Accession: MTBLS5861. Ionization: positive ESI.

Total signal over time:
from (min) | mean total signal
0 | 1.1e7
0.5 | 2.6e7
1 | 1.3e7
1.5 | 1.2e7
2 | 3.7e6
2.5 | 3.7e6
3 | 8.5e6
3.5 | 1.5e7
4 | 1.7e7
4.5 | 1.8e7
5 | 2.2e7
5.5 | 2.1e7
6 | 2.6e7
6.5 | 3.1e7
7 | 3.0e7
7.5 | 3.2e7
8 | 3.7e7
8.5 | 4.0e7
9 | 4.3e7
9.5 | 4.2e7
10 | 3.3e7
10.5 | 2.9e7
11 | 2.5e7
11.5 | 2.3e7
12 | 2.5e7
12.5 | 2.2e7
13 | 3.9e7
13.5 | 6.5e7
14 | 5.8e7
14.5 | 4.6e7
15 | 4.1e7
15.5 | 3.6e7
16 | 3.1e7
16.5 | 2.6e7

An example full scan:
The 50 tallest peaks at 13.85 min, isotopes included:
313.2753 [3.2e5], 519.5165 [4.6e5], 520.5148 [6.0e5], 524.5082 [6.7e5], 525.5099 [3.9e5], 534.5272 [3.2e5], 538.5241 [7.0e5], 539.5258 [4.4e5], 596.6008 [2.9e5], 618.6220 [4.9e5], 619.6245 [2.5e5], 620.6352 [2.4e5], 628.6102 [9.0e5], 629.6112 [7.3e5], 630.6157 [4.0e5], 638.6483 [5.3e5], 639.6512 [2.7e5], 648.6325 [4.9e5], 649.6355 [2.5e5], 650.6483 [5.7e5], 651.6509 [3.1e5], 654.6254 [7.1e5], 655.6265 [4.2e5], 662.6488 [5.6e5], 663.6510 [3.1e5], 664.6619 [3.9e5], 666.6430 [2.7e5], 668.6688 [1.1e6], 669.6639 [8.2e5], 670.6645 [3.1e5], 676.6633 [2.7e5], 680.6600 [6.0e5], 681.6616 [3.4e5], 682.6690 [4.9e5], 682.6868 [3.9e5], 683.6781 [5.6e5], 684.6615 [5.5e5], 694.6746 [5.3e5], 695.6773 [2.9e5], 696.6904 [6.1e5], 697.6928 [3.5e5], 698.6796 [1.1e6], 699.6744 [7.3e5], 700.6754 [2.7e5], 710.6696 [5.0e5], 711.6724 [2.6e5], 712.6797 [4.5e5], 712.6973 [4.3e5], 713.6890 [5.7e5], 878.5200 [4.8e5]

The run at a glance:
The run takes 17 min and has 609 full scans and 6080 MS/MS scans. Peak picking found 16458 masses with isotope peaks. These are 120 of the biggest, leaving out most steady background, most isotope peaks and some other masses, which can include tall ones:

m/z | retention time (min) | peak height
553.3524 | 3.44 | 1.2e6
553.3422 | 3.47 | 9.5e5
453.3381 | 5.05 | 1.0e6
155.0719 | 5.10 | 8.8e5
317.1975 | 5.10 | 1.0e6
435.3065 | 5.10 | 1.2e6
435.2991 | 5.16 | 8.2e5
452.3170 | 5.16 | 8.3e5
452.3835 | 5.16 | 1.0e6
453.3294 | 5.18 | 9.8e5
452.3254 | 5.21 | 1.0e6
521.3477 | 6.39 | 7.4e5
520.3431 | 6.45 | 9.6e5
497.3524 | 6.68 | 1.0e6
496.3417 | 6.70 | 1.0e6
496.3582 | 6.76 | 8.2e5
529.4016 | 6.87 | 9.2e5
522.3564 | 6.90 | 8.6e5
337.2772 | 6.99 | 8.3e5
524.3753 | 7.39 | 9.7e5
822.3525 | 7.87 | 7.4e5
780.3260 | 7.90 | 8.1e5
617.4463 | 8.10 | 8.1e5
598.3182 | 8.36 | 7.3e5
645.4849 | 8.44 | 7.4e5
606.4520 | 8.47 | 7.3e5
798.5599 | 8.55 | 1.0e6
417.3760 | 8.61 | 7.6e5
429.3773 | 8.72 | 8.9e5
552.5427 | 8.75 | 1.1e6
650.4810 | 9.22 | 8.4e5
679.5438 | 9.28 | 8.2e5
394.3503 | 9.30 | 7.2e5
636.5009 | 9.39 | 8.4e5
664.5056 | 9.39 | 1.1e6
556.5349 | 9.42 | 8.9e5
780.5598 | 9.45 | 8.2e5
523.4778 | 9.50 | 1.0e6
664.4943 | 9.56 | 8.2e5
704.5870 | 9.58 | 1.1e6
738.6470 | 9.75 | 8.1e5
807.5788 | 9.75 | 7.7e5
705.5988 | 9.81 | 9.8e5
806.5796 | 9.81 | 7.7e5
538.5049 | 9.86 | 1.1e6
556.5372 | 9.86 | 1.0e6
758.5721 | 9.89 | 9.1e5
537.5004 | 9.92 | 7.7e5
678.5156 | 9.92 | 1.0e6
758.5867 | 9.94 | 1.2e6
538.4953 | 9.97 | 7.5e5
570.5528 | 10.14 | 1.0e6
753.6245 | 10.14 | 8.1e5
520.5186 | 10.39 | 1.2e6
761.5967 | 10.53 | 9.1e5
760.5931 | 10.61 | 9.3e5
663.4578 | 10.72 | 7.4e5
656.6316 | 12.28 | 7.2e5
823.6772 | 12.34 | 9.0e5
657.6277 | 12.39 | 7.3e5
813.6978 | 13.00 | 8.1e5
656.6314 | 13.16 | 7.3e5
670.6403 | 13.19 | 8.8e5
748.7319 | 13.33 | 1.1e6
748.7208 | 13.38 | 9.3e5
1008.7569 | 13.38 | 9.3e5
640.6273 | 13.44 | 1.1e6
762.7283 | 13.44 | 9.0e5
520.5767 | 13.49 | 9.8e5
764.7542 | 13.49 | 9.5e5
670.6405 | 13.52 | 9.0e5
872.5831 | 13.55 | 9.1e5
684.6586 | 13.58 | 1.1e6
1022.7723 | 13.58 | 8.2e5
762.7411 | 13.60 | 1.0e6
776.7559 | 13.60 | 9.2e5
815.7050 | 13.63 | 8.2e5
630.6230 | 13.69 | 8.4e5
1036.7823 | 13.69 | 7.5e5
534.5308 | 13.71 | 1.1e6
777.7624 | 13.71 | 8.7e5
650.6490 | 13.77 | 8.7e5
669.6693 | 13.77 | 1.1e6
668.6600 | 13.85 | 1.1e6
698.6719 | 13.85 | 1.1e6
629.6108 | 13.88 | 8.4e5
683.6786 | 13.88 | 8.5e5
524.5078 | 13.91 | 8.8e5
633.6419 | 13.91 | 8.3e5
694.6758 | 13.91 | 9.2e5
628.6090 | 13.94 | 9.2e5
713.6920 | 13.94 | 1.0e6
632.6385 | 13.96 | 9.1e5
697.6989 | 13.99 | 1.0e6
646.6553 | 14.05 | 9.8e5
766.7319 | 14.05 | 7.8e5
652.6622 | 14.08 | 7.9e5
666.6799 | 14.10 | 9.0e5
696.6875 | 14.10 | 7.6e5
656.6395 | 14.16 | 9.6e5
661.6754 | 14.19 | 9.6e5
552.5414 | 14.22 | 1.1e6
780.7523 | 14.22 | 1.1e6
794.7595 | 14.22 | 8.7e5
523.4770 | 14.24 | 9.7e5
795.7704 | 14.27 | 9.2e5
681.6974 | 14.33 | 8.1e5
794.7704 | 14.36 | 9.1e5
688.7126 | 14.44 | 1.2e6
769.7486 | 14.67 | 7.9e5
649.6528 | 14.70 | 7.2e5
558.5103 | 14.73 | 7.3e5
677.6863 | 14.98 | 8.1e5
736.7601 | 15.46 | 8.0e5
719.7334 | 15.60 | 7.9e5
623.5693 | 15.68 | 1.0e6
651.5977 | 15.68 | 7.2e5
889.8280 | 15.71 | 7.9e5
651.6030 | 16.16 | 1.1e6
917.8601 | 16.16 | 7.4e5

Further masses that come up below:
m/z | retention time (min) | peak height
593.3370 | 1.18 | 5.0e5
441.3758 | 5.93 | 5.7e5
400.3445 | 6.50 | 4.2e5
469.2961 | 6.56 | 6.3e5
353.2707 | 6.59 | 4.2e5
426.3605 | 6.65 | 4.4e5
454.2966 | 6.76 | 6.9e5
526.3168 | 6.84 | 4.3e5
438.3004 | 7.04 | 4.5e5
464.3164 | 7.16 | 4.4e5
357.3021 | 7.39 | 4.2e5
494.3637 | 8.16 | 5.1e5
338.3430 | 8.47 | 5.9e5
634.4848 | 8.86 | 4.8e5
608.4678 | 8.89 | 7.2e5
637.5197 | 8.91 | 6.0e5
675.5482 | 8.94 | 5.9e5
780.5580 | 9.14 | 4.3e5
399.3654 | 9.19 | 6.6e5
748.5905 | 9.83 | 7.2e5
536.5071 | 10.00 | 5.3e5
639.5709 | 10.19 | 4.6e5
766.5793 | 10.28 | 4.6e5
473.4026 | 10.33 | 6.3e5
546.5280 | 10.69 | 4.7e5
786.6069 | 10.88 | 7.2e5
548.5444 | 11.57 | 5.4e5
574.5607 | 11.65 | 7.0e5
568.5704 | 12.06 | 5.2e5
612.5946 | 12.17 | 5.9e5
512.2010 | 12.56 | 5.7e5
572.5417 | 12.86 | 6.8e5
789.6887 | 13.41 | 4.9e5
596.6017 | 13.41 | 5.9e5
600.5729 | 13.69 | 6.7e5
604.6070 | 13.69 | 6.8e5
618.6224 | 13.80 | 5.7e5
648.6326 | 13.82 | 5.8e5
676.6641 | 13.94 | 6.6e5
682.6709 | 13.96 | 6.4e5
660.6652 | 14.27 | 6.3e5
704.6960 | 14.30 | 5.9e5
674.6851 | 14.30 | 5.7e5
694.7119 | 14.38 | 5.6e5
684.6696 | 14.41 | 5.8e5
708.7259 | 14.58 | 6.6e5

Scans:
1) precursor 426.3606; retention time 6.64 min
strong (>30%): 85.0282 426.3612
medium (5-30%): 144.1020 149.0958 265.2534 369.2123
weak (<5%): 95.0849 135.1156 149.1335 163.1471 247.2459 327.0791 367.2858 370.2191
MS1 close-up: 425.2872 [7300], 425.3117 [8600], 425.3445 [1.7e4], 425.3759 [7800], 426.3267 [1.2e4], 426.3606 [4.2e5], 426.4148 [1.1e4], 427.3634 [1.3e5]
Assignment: Lipid: CAR 18:1 (C25H47NO4, [M+H]+). The chain is known only by its carbons and double bonds.
Peak formulas, by exact mass:
426.3612 precursor
367.2858 C22H39O4+
265.2534 C18H33O+
149.1335 C11H17+
149.0958 C10H13O+
144.1020 C7H14NO2+
95.0849 C7H11+
85.0282 C4H5O2+

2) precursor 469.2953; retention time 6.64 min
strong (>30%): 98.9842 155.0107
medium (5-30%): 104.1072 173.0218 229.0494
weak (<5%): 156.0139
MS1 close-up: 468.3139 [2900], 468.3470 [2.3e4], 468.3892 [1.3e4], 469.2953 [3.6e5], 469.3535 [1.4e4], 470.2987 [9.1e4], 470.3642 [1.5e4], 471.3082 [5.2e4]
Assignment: Probably LPG O-16:1, C22H45O8P, as [M+H]+.
Peak formulas, by exact mass:
173.0218 C3H10O6P+
155.0107 C3H8O5P+
98.9842 H4O4P+

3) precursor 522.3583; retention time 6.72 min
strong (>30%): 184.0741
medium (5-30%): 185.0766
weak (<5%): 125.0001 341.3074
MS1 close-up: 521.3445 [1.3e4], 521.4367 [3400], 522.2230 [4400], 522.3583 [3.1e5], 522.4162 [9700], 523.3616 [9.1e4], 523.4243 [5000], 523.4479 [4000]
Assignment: [M+H]+ of LPC 18:1, C26H52NO7P (rule-based lipid annotation).
Peak formulas, by exact mass:
341.3074 C21H41O3+
184.0741 C5H15NO4P+

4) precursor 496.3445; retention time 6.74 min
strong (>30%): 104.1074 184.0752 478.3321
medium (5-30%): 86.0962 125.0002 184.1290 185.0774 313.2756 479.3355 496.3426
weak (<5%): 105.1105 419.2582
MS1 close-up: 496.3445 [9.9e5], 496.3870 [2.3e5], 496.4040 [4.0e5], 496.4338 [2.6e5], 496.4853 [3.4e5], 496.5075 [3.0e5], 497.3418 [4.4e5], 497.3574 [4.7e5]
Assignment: Lipid LPC 16:0 (C24H50NO7P, [M+H]+), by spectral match. The spectrum gives chain length, not branching or attachment site.
Peak formulas, by exact mass:
496.3426 precursor
419.2582 C21H40O6P+
313.2756 C19H37O3+
125.0002 C2H6O4P+
104.1074 C5H14NO+
86.0962 C5H12N+

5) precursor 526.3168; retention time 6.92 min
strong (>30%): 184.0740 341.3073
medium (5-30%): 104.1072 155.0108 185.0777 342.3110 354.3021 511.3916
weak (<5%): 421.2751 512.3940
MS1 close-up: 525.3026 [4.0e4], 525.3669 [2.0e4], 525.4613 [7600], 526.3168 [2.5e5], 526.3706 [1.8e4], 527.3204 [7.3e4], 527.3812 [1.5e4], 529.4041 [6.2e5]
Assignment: A weak lead: LPS 18:0, C24H48NO9P, [M+H]+.
Peak formulas, by exact mass:
421.2751 C21H42O6P+
354.3021 C21H40NO3+
341.3073 C21H41O3+
184.0740 C5H15NO4P+
155.0108 C3H8O5P+
104.1072 C5H14NO+

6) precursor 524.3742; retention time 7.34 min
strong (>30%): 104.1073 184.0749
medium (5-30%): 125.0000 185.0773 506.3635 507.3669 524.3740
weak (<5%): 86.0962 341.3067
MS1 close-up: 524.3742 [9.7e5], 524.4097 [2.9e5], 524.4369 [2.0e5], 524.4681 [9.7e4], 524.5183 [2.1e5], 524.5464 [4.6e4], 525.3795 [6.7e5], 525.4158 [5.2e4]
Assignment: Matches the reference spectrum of LPC 18:0: C26H54NO7P, ion [M+H]+. Class: lysophosphatidylcholine.
Peak formulas, by exact mass:
524.3740 precursor
506.3635 C26H53NO6P+
341.3067 C21H41O3+
184.0749 C5H15NO4P+
125.0000 C2H6O4P+
104.1073 C5H14NO+
86.0962 C5H12N+

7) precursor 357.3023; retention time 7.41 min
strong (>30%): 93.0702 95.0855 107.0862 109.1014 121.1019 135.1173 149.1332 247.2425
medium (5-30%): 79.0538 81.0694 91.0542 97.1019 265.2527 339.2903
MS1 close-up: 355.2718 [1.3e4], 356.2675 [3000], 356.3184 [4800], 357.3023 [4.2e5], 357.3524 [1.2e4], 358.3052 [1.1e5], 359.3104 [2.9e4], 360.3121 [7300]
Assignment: C21H40O4, [M+H]+: MG 18:1 or an isomer (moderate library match).
Peak formulas, by exact mass:
339.2903 C21H39O3+
265.2527 C18H33O+
247.2425 C18H31+
149.1332 C11H17+
135.1173 C10H15+
121.1019 C9H13+
109.1014 C8H13+
107.0862 C8H11+
97.1019 C7H13+
95.0855 C7H11+
93.0702 C7H9+
81.0694 C6H9+

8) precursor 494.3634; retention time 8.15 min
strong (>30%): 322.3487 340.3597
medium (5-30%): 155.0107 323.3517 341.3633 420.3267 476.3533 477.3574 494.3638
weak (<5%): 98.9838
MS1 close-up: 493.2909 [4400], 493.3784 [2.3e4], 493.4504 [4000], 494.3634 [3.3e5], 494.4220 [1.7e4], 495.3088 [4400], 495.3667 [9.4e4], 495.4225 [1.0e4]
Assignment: C25H52NO6P, seen as [M+H]+: LPE O-20:1. The chain is known only by its carbons and double bonds.
Peak formulas, by exact mass:
494.3638 precursor
476.3533 C25H51NO5P+
420.3267 C22H47NO4P+
340.3597 C22H46NO+
322.3487 C22H44N+
155.0107 C3H8O5P+

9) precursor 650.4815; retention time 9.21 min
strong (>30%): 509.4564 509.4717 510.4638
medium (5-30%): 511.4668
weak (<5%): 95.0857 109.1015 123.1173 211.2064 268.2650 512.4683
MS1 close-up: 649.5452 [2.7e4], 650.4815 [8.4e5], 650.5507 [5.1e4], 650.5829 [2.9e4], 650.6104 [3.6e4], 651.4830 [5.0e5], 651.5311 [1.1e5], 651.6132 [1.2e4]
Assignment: [M+H]+ of PE 29:0, C34H68NO8P (rule-based lipid annotation). Only the total of carbons and double bonds is known.
Peak formulas, by exact mass:
509.4564 C32H61O4+
211.2064 C14H27O+
95.0857 C7H11+

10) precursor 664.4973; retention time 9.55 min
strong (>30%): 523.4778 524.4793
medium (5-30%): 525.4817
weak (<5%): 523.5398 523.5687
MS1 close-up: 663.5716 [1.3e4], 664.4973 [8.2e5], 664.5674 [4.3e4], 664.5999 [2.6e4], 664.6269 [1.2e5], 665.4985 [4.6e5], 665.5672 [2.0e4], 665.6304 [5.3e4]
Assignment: Lipid: PE 30:0 (C35H70NO8P, [M+H]+). Only the total of carbons and double bonds is known.

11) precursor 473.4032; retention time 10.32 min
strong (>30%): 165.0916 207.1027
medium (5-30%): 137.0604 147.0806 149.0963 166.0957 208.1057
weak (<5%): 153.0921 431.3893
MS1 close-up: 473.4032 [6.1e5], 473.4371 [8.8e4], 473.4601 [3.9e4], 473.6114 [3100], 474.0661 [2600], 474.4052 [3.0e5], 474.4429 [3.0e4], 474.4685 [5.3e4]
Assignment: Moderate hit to alpha-TOCHOPHERYL ACETATE, CC(=O)Oc1c(C)c(C)c2c(c1C)CCC(C)(CCCC(C)CCCC(C)CCCC(C)C)O2; C31H52O3 as [M+H]+. The formula is firmer than the structure. The spectrum does not place double bonds or branches.
Peak formulas, by exact mass:
431.3893 C29H51O2+
207.1027 C12H15O3+
165.0916 C10H13O2+
153.0921 C9H13O2+
149.0963 C10H13O+
147.0806 C10H11O+

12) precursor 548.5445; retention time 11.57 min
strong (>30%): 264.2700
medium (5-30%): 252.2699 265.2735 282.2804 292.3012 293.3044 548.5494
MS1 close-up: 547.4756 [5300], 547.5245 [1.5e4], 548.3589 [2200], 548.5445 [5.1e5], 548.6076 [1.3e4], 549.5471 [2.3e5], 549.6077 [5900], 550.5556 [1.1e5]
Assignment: Lipid: Cer 18:1;O2/18:0 (C36H71NO3, [M+H-H2O]+).
Peak formulas, by exact mass:
292.3012 C20H38N+
282.2804 C18H36NO+
264.2700 C18H34N+
252.2699 C17H34N+

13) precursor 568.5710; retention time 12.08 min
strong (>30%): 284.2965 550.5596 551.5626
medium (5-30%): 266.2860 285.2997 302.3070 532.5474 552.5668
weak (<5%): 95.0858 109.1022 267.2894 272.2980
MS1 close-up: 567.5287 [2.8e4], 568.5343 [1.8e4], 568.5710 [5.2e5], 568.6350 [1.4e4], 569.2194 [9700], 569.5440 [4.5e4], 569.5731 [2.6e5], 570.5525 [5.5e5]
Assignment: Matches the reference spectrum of Cer 36:0;O2: C36H73NO3, ion [M+H]+. Sum composition; the individual chains are not resolved. Belongs to ceramide.
Peak formulas, by exact mass:
550.5596 C36H72NO2+
532.5474 C36H70NO+
302.3070 C18H40NO2+
284.2965 C18H38NO+
266.2860 C18H36N+

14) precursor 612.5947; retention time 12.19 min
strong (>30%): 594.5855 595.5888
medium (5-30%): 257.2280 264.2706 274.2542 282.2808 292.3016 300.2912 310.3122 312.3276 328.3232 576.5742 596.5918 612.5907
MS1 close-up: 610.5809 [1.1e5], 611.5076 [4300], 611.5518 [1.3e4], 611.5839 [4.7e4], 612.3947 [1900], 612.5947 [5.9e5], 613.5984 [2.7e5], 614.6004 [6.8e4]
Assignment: [M+H]+ of Cer 38:0;O3, C38H77NO4.
Peak formulas, by exact mass:
612.5907 precursor
594.5855 C38H76NO3+
576.5742 C38H74NO2+
328.3232 C20H42NO2+
312.3276 C20H42NO+
310.3122 C20H40NO+
300.2912 C18H38NO2+
292.3016 C20H38N+
282.2808 C18H36NO+
274.2542 C19H32N+
264.2706 C18H34N+
257.2280 C19H29+

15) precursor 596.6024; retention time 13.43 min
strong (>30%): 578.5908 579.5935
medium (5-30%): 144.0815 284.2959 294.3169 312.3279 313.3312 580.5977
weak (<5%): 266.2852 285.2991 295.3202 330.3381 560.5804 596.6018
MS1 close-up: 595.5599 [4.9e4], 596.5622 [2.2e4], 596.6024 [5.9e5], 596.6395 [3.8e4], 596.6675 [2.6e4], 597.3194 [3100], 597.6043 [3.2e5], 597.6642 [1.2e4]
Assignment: Probably Cer 38:0;O2, C38H77NO3, as [M+H]+.
Peak formulas, by exact mass:
596.6018 precursor
578.5908 C38H76NO2+
560.5804 C38H74NO+
330.3381 C20H44NO2+
312.3279 C20H42NO+
294.3169 C20H40N+
284.2959 C18H38NO+

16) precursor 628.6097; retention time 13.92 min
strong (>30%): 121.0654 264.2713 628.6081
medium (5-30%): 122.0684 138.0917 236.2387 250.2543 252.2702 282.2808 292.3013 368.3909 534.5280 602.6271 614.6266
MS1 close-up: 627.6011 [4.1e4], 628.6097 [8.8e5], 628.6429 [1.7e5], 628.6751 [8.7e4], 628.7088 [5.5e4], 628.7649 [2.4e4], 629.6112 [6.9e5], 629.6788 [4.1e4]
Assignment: Level 3: Cer 18:1;O2/24:2 | C42H79NO3 | [M+H-H2O]+.
Peak formulas, by exact mass:
628.6081 precursor
534.5280 C35H68NO2+
368.3909 C24H50NO+
292.3013 C20H38N+
282.2808 C18H36NO+
264.2713 C18H34N+
252.2702 C17H34N+
250.2543 C17H32N+
236.2387 C16H30N+
138.0917 C8H12NO+
121.0654 C8H9O+

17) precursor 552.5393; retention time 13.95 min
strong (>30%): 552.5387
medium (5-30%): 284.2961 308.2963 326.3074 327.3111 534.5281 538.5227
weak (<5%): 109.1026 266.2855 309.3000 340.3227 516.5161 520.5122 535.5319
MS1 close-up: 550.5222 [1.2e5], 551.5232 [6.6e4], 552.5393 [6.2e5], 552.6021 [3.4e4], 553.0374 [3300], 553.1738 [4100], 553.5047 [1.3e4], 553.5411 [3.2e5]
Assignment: [M+H-H2O]+ of Cer 35:0;O3, C35H71NO4.
Peak formulas, by exact mass:
552.5387 precursor
538.5227 C34H68NO3+
534.5281 C35H68NO2+
520.5122 C34H66NO2+
516.5161 C35H66NO+
340.3227 C21H42NO2+
326.3074 C20H40NO2+
308.2963 C20H38NO+
284.2961 C18H38NO+
266.2855 C18H36N+
109.1026 C8H13+

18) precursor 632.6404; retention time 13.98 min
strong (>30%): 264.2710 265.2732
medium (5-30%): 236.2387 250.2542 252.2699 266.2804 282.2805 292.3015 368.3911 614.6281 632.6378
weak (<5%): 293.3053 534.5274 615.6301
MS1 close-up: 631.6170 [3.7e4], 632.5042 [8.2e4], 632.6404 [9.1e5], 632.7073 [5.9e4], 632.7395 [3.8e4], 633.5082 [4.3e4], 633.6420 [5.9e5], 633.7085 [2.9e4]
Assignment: Lipid: Cer 18:1;O2/24:0 (C42H83NO3, [M+H-H2O]+). Double-bond positions are not determined.
Peak formulas, by exact mass:
632.6378 precursor
614.6281 C42H80NO+
534.5274 C35H68NO2+
368.3911 C24H50NO+
292.3015 C20H38N+
282.2805 C18H36NO+
264.2710 C18H34N+
252.2699 C17H34N+
250.2542 C17H32N+
236.2387 C16H30N+

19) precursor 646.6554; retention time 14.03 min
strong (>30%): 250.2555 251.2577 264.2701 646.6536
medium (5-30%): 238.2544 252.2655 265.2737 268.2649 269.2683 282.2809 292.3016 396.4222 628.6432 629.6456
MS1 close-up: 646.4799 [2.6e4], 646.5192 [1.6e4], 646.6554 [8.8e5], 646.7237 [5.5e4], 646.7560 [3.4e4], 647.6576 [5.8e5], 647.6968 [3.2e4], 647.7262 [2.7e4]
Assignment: Lipid: Cer 43:1;O2 (C43H85NO3, [M+H-H2O]+).
Peak formulas, by exact mass:
646.6536 precursor
628.6432 C43H82NO+
396.4222 C26H54NO+
292.3016 C20H38N+
282.2809 C18H36NO+
268.2649 C17H34NO+
264.2701 C18H34N+
250.2555 C17H32N+
238.2544 C16H32N+

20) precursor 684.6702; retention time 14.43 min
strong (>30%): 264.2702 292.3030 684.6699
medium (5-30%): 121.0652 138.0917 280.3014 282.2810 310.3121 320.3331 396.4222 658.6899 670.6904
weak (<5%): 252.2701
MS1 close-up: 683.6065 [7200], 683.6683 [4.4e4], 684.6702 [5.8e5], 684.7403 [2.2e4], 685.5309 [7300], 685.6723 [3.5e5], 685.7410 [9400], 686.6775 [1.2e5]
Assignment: [M+H-H2O]+ of Cer 46:3;O2, C46H87NO3 (rule-based lipid annotation). Only the total of carbons and double bonds is known.
Peak formulas, by exact mass:
684.6699 precursor
396.4222 C26H54NO+
320.3331 C22H42N+
310.3121 C20H40NO+
282.2810 C18H36NO+
280.3014 C19H38N+
264.2702 C18H34N+
138.0917 C8H12NO+
121.0652 C8H9O+

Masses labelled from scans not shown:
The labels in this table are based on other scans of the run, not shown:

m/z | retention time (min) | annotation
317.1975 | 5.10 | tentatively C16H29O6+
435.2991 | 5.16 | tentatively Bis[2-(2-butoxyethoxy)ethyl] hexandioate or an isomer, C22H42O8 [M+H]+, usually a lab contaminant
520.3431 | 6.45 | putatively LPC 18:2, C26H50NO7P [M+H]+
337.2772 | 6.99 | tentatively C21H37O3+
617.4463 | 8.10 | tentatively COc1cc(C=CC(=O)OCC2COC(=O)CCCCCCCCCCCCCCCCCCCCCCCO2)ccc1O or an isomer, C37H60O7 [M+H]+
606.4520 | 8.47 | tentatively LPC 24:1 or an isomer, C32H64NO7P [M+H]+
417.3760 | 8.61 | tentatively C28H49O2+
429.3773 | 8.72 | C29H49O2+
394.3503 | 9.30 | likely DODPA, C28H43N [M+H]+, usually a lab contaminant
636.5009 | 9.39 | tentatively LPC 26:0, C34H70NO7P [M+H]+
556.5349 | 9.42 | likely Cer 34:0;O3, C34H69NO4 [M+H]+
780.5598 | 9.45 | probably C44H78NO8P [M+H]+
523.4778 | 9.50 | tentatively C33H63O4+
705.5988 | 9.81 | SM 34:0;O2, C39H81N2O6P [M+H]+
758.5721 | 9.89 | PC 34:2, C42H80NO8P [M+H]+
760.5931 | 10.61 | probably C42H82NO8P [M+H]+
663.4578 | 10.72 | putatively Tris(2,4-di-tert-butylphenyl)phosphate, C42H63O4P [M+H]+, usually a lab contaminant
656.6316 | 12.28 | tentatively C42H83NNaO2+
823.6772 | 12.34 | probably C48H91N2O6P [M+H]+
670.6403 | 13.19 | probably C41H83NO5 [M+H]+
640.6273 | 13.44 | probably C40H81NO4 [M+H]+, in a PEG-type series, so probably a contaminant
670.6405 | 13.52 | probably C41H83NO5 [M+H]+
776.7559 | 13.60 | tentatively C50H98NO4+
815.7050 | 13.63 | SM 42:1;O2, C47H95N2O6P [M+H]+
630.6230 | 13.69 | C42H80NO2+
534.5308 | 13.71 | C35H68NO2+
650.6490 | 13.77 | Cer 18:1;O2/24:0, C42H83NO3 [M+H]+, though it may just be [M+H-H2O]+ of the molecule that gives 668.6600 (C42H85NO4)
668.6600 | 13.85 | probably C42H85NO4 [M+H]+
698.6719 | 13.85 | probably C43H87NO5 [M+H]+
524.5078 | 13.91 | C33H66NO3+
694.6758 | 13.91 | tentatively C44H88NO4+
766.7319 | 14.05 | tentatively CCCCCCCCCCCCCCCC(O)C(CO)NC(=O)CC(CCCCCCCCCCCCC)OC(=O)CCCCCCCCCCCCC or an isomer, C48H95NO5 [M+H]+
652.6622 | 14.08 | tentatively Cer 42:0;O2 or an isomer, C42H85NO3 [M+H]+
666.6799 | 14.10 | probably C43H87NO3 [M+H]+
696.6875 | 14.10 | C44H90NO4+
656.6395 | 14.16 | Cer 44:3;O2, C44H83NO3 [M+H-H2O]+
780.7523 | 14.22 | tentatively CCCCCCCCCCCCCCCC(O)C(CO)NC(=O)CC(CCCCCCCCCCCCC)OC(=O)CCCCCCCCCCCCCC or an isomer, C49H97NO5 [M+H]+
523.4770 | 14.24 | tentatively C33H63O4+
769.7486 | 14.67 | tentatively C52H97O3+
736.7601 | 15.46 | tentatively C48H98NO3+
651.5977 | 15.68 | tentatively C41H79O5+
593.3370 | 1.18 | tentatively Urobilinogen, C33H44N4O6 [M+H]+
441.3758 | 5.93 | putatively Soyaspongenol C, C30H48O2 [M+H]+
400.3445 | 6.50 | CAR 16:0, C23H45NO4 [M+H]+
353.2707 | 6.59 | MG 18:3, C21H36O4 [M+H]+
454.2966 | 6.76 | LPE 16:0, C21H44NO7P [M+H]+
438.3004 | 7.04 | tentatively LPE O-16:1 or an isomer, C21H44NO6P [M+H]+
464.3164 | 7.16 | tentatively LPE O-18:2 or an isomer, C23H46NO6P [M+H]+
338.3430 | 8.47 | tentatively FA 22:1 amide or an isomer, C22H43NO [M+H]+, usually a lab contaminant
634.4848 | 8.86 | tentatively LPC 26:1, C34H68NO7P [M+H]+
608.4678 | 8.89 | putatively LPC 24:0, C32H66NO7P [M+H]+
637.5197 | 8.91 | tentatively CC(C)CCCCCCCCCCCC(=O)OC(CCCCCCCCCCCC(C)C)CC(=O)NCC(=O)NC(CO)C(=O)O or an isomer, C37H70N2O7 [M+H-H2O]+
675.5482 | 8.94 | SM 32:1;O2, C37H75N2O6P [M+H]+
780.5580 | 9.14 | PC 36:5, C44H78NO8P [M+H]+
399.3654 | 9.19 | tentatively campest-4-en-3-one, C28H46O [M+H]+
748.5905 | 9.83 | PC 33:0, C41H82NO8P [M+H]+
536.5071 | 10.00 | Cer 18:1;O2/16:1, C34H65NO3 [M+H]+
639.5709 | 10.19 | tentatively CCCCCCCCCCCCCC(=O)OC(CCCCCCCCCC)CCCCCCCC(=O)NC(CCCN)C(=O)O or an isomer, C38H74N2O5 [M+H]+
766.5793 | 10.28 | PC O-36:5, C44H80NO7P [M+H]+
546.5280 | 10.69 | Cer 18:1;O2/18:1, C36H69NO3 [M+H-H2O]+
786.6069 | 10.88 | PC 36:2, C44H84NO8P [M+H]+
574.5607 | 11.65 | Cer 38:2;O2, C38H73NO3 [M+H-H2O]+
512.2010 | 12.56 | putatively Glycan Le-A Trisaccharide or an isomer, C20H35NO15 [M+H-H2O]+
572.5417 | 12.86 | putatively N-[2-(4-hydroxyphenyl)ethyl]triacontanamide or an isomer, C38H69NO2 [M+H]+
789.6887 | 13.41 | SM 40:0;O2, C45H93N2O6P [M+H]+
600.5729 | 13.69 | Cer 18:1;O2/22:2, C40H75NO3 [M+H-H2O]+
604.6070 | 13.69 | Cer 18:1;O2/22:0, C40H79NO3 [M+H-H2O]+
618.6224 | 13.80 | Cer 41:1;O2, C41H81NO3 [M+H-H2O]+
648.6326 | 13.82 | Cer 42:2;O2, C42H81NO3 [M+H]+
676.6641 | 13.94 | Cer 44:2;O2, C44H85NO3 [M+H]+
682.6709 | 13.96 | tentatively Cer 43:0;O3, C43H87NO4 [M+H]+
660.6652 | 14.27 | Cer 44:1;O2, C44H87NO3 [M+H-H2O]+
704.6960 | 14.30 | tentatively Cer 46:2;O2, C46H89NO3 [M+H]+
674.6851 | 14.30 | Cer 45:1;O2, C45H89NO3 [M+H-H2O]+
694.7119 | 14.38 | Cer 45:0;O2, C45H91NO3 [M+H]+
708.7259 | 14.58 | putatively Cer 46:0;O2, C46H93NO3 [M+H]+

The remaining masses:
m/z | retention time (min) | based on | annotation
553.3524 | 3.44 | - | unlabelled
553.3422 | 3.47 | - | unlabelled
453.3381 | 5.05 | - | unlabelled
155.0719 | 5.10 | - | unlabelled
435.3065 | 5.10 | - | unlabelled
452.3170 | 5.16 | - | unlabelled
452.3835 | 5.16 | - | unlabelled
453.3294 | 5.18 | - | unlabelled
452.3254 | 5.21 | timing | probably [M+NH4]+ of the molecule that gives 435.2991 (tentatively Bis[2-(2-butoxyethoxy)ethyl] hexandioate or an isomer), usually a lab contaminant
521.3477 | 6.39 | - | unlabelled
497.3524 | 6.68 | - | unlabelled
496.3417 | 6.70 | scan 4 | putatively LPC 16:0, C24H50NO7P [M+H]+
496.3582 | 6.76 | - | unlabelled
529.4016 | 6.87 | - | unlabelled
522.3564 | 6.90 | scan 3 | LPC 18:1, C26H52NO7P [M+H]+
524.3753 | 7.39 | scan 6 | putatively LPC 18:0, C26H54NO7P [M+H]+
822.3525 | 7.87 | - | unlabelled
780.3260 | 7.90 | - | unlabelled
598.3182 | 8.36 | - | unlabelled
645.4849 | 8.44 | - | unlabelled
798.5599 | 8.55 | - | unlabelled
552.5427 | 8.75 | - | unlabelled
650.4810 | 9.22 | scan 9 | PE 29:0, C34H68NO8P [M+H]+
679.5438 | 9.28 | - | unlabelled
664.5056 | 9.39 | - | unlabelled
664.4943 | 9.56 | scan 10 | PE 30:0, C35H70NO8P [M+H]+
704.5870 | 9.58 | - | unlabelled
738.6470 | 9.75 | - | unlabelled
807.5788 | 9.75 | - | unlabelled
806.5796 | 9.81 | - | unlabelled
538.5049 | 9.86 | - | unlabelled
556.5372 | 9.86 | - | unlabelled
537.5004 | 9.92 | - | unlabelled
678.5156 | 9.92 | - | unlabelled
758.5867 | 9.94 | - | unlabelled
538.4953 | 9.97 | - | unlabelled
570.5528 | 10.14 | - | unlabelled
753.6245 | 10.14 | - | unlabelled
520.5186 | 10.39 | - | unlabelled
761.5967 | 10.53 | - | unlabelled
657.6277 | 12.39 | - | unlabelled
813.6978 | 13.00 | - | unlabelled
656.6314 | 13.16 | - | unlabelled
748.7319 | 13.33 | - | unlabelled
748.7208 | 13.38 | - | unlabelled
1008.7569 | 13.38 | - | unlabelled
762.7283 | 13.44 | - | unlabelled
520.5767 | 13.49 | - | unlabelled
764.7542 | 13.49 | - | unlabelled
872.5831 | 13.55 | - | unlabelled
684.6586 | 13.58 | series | probably a PEG-type polymer or detergent, in a series 44.026 Da apart in neutral mass
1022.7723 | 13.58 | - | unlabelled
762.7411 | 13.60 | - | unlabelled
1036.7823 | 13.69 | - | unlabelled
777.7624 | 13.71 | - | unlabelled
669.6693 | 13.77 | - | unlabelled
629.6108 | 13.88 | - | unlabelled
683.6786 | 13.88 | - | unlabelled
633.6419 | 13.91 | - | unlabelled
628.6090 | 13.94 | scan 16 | Cer 18:1;O2/24:2, C42H79NO3 [M+H-H2O]+
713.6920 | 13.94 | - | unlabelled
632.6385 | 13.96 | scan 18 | Cer 18:1;O2/24:0, C42H83NO3 [M+H-H2O]+
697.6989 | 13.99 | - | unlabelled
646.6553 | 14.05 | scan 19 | Cer 43:1;O2, C43H85NO3 [M+H-H2O]+
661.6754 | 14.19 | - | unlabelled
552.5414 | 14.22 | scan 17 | Cer 35:0;O3, C35H71NO4 [M+H-H2O]+
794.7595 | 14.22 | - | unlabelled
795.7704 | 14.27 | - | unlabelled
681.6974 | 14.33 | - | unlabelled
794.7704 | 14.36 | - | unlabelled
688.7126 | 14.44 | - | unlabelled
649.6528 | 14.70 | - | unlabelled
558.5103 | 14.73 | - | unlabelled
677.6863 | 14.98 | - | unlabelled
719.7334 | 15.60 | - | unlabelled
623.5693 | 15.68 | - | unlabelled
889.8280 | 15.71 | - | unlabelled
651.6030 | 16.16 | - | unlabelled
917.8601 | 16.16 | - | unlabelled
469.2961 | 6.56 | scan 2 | likely LPG O-16:1, C22H45O8P [M+H]+
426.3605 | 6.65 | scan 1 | CAR 18:1, C25H47NO4 [M+H]+
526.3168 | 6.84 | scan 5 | tentatively LPS 18:0, C24H48NO9P [M+H]+
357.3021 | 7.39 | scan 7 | tentatively MG 18:1 or an isomer, C21H40O4 [M+H]+
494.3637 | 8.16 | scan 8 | putatively LPE O-20:1, C25H52NO6P [M+H]+
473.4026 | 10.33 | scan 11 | tentatively alpha-TOCHOPHERYL ACETATE or an isomer, C31H52O3 [M+H]+
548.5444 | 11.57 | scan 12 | Cer 18:1;O2/18:0, C36H71NO3 [M+H-H2O]+
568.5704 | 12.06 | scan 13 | putatively Cer 36:0;O2, C36H73NO3 [M+H]+
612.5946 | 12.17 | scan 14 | Cer 38:0;O3, C38H77NO4 [M+H]+
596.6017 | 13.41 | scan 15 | likely Cer 38:0;O2, C38H77NO3 [M+H]+, though it lies in a PEG-type series
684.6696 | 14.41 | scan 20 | Cer 46:3;O2, C46H87NO3 [M+H-H2O]+

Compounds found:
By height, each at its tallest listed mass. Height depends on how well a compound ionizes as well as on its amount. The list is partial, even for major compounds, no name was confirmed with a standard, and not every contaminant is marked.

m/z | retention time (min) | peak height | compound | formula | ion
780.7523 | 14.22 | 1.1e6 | tentatively CCCCCCCCCCCCCCCC(O)C(CO)NC(=O)CC(CCCCCCCCCCCCC)OC(=O)CCCCCCCCCCCCCC or an isomer | C49H97NO5 | [M+H]+
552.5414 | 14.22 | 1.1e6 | Cer 35:0;O3 | C35H71NO4 | [M+H-H2O]+
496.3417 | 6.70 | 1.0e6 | putatively LPC 16:0 | C24H50NO7P | [M+H]+
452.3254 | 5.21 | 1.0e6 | tentatively Bis[2-(2-butoxyethoxy)ethyl] hexandioate or an isomer, usually a lab contaminant | C22H42O8 | probably [M+NH4]+
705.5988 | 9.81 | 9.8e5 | SM 34:0;O2 | C39H81N2O6P | [M+H]+
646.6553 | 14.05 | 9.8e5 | Cer 43:1;O2 | C43H85NO3 | [M+H-H2O]+
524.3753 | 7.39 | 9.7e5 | putatively LPC 18:0 | C26H54NO7P | [M+H]+
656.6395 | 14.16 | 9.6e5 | Cer 44:3;O2 | C44H83NO3 | [M+H-H2O]+
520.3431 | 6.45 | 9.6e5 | putatively LPC 18:2 | C26H50NO7P | [M+H]+
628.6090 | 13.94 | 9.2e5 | Cer 18:1;O2/24:2 | C42H79NO3 | [M+H-H2O]+
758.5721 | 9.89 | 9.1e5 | PC 34:2 | C42H80NO8P | [M+H]+
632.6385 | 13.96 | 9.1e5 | Cer 18:1;O2/24:0 | C42H83NO3 | [M+H-H2O]+
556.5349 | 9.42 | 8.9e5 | likely Cer 34:0;O3 | C34H69NO4 | [M+H]+
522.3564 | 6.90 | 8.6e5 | LPC 18:1 | C26H52NO7P | [M+H]+
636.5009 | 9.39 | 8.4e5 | tentatively LPC 26:0 | C34H70NO7P | [M+H]+
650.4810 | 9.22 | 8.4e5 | PE 29:0 | C34H68NO8P | [M+H]+
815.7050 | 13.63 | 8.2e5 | SM 42:1;O2 | C47H95N2O6P | [M+H]+
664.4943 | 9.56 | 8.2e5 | PE 30:0 | C35H70NO8P | [M+H]+
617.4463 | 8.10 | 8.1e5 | tentatively COc1cc(C=CC(=O)OCC2COC(=O)CCCCCCCCCCCCCCCCCCCCCCCO2)ccc1O or an isomer | C37H60O7 | [M+H]+
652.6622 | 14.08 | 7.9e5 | tentatively Cer 42:0;O2 or an isomer | C42H85NO3 | [M+H]+
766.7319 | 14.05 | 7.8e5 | tentatively CCCCCCCCCCCCCCCC(O)C(CO)NC(=O)CC(CCCCCCCCCCCCC)OC(=O)CCCCCCCCCCCCC or an isomer | C48H95NO5 | [M+H]+
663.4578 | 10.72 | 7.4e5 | putatively Tris(2,4-di-tert-butylphenyl)phosphate, usually a lab contaminant | C42H63O4P | [M+H]+
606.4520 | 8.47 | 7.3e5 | tentatively LPC 24:1 or an isomer | C32H64NO7P | [M+H]+
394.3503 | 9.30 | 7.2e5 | likely DODPA, usually a lab contaminant | C28H43N | [M+H]+
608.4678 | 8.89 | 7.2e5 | putatively LPC 24:0 | C32H66NO7P | [M+H]+
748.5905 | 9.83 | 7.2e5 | PC 33:0 | C41H82NO8P | [M+H]+
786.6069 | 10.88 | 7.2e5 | PC 36:2 | C44H84NO8P | [M+H]+
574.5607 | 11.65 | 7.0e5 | Cer 38:2;O2 | C38H73NO3 | [M+H-H2O]+
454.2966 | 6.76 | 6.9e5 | LPE 16:0 | C21H44NO7P | [M+H]+
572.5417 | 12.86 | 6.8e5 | putatively N-[2-(4-hydroxyphenyl)ethyl]triacontanamide or an isomer | C38H69NO2 | [M+H]+
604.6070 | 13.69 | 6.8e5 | Cer 18:1;O2/22:0 | C40H79NO3 | [M+H-H2O]+
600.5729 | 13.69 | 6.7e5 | Cer 18:1;O2/22:2 | C40H75NO3 | [M+H-H2O]+
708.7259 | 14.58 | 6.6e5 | putatively Cer 46:0;O2 | C46H93NO3 | [M+H]+
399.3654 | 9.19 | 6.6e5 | tentatively campest-4-en-3-one | C28H46O | [M+H]+
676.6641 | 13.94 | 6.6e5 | Cer 44:2;O2 | C44H85NO3 | [M+H]+
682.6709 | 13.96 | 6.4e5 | tentatively Cer 43:0;O3 | C43H87NO4 | [M+H]+
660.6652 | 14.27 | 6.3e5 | Cer 44:1;O2 | C44H87NO3 | [M+H-H2O]+
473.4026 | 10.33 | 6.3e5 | tentatively alpha-TOCHOPHERYL ACETATE or an isomer | C31H52O3 | [M+H]+
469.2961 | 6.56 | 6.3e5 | likely LPG O-16:1 | C22H45O8P | [M+H]+
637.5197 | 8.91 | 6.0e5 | tentatively CC(C)CCCCCCCCCCCC(=O)OC(CCCCCCCCCCCC(C)C)CC(=O)NCC(=O)NC(CO)C(=O)O or an isomer | C37H70N2O7 | [M+H-H2O]+
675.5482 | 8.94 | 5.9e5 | SM 32:1;O2 | C37H75N2O6P | [M+H]+
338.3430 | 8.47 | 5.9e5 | tentatively FA 22:1 amide or an isomer, usually a lab contaminant | C22H43NO | [M+H]+
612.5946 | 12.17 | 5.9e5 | Cer 38:0;O3 | C38H77NO4 | [M+H]+
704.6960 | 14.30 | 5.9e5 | tentatively Cer 46:2;O2 | C46H89NO3 | [M+H]+
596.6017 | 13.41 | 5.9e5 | likely Cer 38:0;O2 | C38H77NO3 | [M+H]+
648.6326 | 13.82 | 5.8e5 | Cer 42:2;O2 | C42H81NO3 | [M+H]+
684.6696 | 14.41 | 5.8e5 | Cer 46:3;O2 | C46H87NO3 | [M+H-H2O]+
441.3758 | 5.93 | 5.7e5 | putatively Soyaspongenol C | C30H48O2 | [M+H]+
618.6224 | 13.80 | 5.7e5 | Cer 41:1;O2 | C41H81NO3 | [M+H-H2O]+
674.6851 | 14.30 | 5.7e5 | Cer 45:1;O2 | C45H89NO3 | [M+H-H2O]+
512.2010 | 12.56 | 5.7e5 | putatively Glycan Le-A Trisaccharide or an isomer | C20H35NO15 | [M+H-H2O]+
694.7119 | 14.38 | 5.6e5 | Cer 45:0;O2 | C45H91NO3 | [M+H]+
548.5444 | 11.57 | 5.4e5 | Cer 18:1;O2/18:0 | C36H71NO3 | [M+H-H2O]+
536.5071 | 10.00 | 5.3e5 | Cer 18:1;O2/16:1 | C34H65NO3 | [M+H]+
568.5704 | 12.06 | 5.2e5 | putatively Cer 36:0;O2 | C36H73NO3 | [M+H]+
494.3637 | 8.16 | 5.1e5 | putatively LPE O-20:1 | C25H52NO6P | [M+H]+
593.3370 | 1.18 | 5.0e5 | tentatively Urobilinogen | C33H44N4O6 | [M+H]+
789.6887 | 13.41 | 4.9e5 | SM 40:0;O2 | C45H93N2O6P | [M+H]+
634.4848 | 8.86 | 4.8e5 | tentatively LPC 26:1 | C34H68NO7P | [M+H]+
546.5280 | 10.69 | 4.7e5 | Cer 18:1;O2/18:1 | C36H69NO3 | [M+H-H2O]+
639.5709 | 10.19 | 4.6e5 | tentatively CCCCCCCCCCCCCC(=O)OC(CCCCCCCCCC)CCCCCCCC(=O)NC(CCCN)C(=O)O or an isomer | C38H74N2O5 | [M+H]+
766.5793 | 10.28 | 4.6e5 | PC O-36:5 | C44H80NO7P | [M+H]+
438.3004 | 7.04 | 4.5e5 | tentatively LPE O-16:1 or an isomer | C21H44NO6P | [M+H]+
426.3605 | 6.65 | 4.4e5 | CAR 18:1 | C25H47NO4 | [M+H]+
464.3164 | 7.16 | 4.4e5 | tentatively LPE O-18:2 or an isomer | C23H46NO6P | [M+H]+
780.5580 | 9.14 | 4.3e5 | PC 36:5 | C44H78NO8P | [M+H]+
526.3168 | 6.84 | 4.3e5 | tentatively LPS 18:0 | C24H48NO9P | [M+H]+
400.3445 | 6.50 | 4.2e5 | CAR 16:0 | C23H45NO4 | [M+H]+
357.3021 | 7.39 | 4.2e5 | tentatively MG 18:1 or an isomer | C21H40O4 | [M+H]+
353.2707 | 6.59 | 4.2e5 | MG 18:3 | C21H36O4 | [M+H]+